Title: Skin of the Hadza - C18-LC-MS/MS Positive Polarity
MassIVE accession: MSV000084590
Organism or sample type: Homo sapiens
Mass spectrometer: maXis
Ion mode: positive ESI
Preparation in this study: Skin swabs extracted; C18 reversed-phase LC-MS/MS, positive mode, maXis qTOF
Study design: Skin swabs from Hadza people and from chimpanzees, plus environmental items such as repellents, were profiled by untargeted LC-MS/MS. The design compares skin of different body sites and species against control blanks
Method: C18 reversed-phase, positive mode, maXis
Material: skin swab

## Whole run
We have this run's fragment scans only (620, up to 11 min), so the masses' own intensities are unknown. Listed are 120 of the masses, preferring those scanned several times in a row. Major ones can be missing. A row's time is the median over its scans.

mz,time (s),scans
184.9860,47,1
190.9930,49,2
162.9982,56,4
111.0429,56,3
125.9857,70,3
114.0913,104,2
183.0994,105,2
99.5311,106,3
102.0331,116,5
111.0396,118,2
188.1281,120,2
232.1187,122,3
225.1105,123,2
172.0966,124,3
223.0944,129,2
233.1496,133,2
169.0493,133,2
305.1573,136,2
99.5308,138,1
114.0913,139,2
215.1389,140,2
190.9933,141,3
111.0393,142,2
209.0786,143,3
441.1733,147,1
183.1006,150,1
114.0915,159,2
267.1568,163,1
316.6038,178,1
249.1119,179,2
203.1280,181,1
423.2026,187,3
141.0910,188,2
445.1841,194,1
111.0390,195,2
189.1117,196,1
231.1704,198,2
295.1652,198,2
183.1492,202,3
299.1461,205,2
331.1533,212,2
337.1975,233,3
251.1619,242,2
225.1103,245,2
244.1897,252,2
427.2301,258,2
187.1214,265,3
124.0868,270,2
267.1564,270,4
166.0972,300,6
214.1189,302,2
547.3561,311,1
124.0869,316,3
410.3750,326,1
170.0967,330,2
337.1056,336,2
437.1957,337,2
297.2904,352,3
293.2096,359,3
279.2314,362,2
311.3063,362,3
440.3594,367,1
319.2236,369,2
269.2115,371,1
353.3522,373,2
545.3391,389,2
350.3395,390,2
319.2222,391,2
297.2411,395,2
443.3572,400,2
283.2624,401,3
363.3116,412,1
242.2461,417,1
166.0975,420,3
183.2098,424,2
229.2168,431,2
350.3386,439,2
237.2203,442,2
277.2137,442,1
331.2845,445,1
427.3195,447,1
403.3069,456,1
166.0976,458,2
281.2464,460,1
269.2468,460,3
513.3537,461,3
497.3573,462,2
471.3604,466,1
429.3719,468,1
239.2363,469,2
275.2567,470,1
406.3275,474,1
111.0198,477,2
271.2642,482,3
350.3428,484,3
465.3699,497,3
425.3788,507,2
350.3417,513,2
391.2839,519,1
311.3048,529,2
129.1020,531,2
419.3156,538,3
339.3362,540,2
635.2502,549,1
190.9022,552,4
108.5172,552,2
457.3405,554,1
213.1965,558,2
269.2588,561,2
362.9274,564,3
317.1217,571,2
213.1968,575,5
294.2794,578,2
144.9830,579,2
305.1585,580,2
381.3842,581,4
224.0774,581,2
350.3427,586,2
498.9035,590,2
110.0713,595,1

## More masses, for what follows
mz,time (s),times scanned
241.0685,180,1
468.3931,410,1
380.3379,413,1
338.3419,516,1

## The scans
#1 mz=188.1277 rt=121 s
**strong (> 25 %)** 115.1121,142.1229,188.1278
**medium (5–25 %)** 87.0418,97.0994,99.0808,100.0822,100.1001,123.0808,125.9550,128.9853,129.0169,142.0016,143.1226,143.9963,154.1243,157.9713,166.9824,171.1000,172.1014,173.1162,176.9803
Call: Precursor loses NH3 to 171.1000, CH2O2 to 142.1229. C9H18NO3+; most likely C9H17NO3 as [M+H]+. No structure assigned.

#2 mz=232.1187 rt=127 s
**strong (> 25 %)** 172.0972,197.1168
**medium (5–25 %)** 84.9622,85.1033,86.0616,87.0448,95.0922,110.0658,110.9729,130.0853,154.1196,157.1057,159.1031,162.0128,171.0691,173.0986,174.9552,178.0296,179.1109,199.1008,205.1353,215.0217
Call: Precursor loses C2H4O2 to 172.0972, C6H10O4 to 86.0616. C10H18NO5+; most likely C10H17NO5 as [M+H]+. No structure assigned. Some main peaks are unassigned, so the spectrum may be mixed.

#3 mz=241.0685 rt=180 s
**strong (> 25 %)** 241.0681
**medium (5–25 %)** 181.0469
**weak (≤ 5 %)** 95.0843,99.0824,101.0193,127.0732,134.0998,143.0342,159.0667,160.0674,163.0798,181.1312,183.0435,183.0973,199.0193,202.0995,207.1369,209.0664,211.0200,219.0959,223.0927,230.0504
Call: Precursor loses C2H4O2 to 181.0469. [M+Na]+ of C9H14O6; best candidate, uncertain: triacetin, CC(=O)OCC(COC(C)=O)OC(C)=O.

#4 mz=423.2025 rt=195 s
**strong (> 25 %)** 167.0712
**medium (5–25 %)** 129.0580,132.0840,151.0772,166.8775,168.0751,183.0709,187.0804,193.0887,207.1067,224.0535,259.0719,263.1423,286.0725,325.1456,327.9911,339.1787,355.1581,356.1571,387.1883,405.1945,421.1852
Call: Precursor loses H2O to 405.1945. C22H31O8+; most likely C22H30O8 as [M+H]+. No structure assigned.

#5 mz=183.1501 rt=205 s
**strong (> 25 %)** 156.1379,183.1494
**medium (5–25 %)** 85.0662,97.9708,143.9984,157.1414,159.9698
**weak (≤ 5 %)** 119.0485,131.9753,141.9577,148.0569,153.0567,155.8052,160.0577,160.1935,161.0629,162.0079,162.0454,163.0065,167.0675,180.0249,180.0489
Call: Precursor loses HCN to 156.1379. C10H19N2O+; most likely C10H18N2O as [M+H]+. No structure assigned. This scan alone may not settle the call. Confidence 0.92.

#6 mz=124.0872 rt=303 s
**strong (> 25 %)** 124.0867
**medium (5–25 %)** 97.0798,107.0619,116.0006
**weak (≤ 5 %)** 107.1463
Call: C6H10N3+; most likely C6H9N3 as [M+H]+. No structure assigned.

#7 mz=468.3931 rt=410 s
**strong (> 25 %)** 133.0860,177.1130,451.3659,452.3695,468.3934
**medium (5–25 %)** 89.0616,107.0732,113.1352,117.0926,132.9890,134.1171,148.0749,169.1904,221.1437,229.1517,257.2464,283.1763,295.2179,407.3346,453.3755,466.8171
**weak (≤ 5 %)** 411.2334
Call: Precursor loses NH3 to 451.3659. [M+NH4]+ of C24H50O7; a weak lead is Hexaethylene glycol monododecyl ether, CCCCCCCCCCCCOCCOCCOCCOCCOCCOCCO or something close to it. Confidence 0.67. Class: Organooxygen compounds.

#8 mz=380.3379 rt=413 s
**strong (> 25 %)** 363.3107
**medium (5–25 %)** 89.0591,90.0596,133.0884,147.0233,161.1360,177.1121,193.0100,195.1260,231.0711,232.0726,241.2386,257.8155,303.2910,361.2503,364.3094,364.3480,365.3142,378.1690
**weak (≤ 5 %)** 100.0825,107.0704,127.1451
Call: Precursor loses NH3 to 363.3107. [M+NH4]+ of C20H42O5; probably 3,6,9,12-Tetraoxatetracosan-1-ol, CCCCCCCCCCCCOCCOCCOCCOCCO or a near isomer. Confidence 0.83.

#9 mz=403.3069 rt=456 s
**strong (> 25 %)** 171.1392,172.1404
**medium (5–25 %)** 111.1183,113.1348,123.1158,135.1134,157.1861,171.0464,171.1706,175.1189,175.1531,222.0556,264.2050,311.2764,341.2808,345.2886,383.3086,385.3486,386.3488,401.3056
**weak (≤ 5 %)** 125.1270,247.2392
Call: [M+H]+ of C22H42O6; a weak lead is Triethylene glycol bis(2-ethylhexanoate), CCCCC(CC)C(=O)OCCOCCOCCOC(=O)C(CC)CCCC or something close to it. Confidence 0.57.
Possible structures for C22H42O6 [M+H]+ (probability): Triethylene glycol bis(2-ethylhexanoate), CCCCC(CC)C(=O)OCCOCCOCCOC(=O)C(CC)CCCC 13%; something else 87%

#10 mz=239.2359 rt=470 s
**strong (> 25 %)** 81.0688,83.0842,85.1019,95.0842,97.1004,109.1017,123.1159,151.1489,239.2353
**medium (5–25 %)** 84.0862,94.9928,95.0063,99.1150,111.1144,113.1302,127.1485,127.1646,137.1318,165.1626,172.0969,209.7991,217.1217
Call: C16H31O+; most likely C16H32O2 as [M+H-H2O]+. No structure assigned. Confidence 0.89. Class: Fatty Acyls. This scan alone may not settle the call.

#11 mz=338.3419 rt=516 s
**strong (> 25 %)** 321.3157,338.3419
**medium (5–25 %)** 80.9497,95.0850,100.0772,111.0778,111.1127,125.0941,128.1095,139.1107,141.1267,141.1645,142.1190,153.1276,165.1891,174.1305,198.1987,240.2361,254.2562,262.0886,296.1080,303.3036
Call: Precursor loses NH3 to 321.3157, H2O + NH3 to 303.3036. Probably FA 22:1 amide, C22H43NO, as [M+H]+.

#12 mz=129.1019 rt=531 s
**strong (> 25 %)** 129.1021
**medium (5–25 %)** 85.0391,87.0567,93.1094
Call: C6H13N2O+; most likely C6H12N2O as [M+H]+. No structure assigned. Confidence 0.85.

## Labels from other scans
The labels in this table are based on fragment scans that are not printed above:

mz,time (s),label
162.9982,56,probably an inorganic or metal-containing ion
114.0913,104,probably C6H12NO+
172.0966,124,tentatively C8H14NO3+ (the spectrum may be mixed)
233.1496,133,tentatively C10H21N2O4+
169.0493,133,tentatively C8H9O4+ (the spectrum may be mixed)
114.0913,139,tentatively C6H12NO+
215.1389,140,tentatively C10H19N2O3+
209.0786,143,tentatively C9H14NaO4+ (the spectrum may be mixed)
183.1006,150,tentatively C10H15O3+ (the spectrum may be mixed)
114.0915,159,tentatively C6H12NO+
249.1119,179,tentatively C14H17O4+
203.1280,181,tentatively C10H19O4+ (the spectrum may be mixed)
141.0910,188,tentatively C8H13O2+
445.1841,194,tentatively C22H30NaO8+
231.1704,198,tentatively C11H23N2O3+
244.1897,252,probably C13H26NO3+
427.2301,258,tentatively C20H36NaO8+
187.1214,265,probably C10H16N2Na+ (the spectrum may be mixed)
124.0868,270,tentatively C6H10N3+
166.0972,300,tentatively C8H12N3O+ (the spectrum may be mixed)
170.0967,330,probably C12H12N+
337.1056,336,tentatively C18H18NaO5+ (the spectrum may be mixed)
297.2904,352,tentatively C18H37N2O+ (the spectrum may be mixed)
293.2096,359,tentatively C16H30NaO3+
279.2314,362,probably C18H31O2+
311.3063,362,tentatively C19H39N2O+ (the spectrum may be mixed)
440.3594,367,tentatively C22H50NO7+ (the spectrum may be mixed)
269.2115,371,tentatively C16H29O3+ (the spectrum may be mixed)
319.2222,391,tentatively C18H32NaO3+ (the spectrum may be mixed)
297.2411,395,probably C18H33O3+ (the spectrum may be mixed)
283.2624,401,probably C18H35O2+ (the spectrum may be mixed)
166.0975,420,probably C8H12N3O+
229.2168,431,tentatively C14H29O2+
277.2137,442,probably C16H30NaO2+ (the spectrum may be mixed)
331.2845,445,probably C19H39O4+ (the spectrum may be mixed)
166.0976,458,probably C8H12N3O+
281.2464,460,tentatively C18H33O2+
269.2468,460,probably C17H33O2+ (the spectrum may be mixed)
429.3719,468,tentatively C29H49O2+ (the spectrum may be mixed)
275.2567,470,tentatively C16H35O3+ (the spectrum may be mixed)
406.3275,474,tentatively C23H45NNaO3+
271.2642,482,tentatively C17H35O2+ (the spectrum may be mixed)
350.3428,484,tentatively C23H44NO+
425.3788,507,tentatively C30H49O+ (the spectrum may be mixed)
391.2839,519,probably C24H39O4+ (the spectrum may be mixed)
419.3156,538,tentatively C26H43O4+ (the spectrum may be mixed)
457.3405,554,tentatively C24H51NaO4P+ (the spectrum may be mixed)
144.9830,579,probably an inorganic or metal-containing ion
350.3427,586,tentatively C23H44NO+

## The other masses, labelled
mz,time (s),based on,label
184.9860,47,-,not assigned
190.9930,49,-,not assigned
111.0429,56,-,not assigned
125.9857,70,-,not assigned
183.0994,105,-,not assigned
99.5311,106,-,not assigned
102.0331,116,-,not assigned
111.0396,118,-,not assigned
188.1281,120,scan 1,probably C9H17NO3 [M+H]+
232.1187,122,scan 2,probably C10H17NO5 [M+H]+ (the spectrum may be mixed)
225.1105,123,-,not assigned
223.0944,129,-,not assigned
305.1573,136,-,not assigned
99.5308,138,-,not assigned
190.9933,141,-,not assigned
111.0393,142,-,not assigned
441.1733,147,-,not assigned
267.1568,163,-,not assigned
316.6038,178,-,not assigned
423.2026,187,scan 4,probably C22H30O8 [M+H]+
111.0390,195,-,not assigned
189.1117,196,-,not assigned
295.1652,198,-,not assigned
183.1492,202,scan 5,probably C10H18N2O [M+H]+
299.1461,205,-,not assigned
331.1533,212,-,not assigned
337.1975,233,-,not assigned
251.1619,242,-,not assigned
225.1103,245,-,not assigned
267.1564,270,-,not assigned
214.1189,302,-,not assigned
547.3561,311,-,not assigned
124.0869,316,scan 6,probably C6H9N3 [M+H]+
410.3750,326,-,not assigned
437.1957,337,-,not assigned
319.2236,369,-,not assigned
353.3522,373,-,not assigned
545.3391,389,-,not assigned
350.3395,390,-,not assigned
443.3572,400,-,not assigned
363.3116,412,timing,"probably [M+H]+ of the molecule that gives 380.3379 (likely 3,6,9,12-Tetraoxatetracosan-1-ol or an isomer), usually a lab contaminant"
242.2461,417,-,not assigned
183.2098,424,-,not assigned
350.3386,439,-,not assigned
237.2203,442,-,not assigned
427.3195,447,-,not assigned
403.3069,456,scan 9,"tentatively Triethylene glycol bis(2-ethylhexanoate) or an isomer, C22H42O6 [M+H]+, usually a lab contaminant"
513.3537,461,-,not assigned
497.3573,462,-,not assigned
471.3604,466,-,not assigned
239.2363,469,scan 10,probably C16H32O2 [M+H-H2O]+
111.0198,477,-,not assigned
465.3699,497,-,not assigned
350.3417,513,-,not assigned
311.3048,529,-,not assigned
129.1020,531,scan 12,probably C6H12N2O [M+H]+
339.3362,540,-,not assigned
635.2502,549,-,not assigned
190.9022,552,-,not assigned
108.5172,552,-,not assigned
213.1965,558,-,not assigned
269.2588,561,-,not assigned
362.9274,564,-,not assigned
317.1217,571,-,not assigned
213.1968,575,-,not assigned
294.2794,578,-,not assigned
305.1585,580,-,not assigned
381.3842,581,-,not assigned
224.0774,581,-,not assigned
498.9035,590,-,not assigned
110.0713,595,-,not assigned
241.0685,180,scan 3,"tentatively triacetin, C9H14O6 [M+Na]+"
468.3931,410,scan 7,"tentatively Hexaethylene glycol monododecyl ether or an isomer, C24H50O7 [M+NH4]+, usually a lab contaminant"
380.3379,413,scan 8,"likely 3,6,9,12-Tetraoxatetracosan-1-ol or an isomer, C20H42O5 [M+NH4]+, usually a lab contaminant"
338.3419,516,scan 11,"likely FA 22:1 amide, C22H43NO [M+H]+, usually a lab contaminant"

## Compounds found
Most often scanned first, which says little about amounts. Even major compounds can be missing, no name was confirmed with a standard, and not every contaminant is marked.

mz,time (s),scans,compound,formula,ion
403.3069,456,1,"tentatively Triethylene glycol bis(2-ethylhexanoate) or an isomer, usually a lab contaminant",C22H42O6,[M+H]+
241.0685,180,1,tentatively triacetin,C9H14O6,[M+Na]+
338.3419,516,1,"likely FA 22:1 amide, usually a lab contaminant",C22H43NO,[M+H]+
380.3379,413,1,"likely 3,6,9,12-Tetraoxatetracosan-1-ol or an isomer, usually a lab contaminant",C20H42O5,[M+NH4]+
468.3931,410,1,"tentatively Hexaethylene glycol monododecyl ether or an isomer, usually a lab contaminant",C24H50O7,[M+NH4]+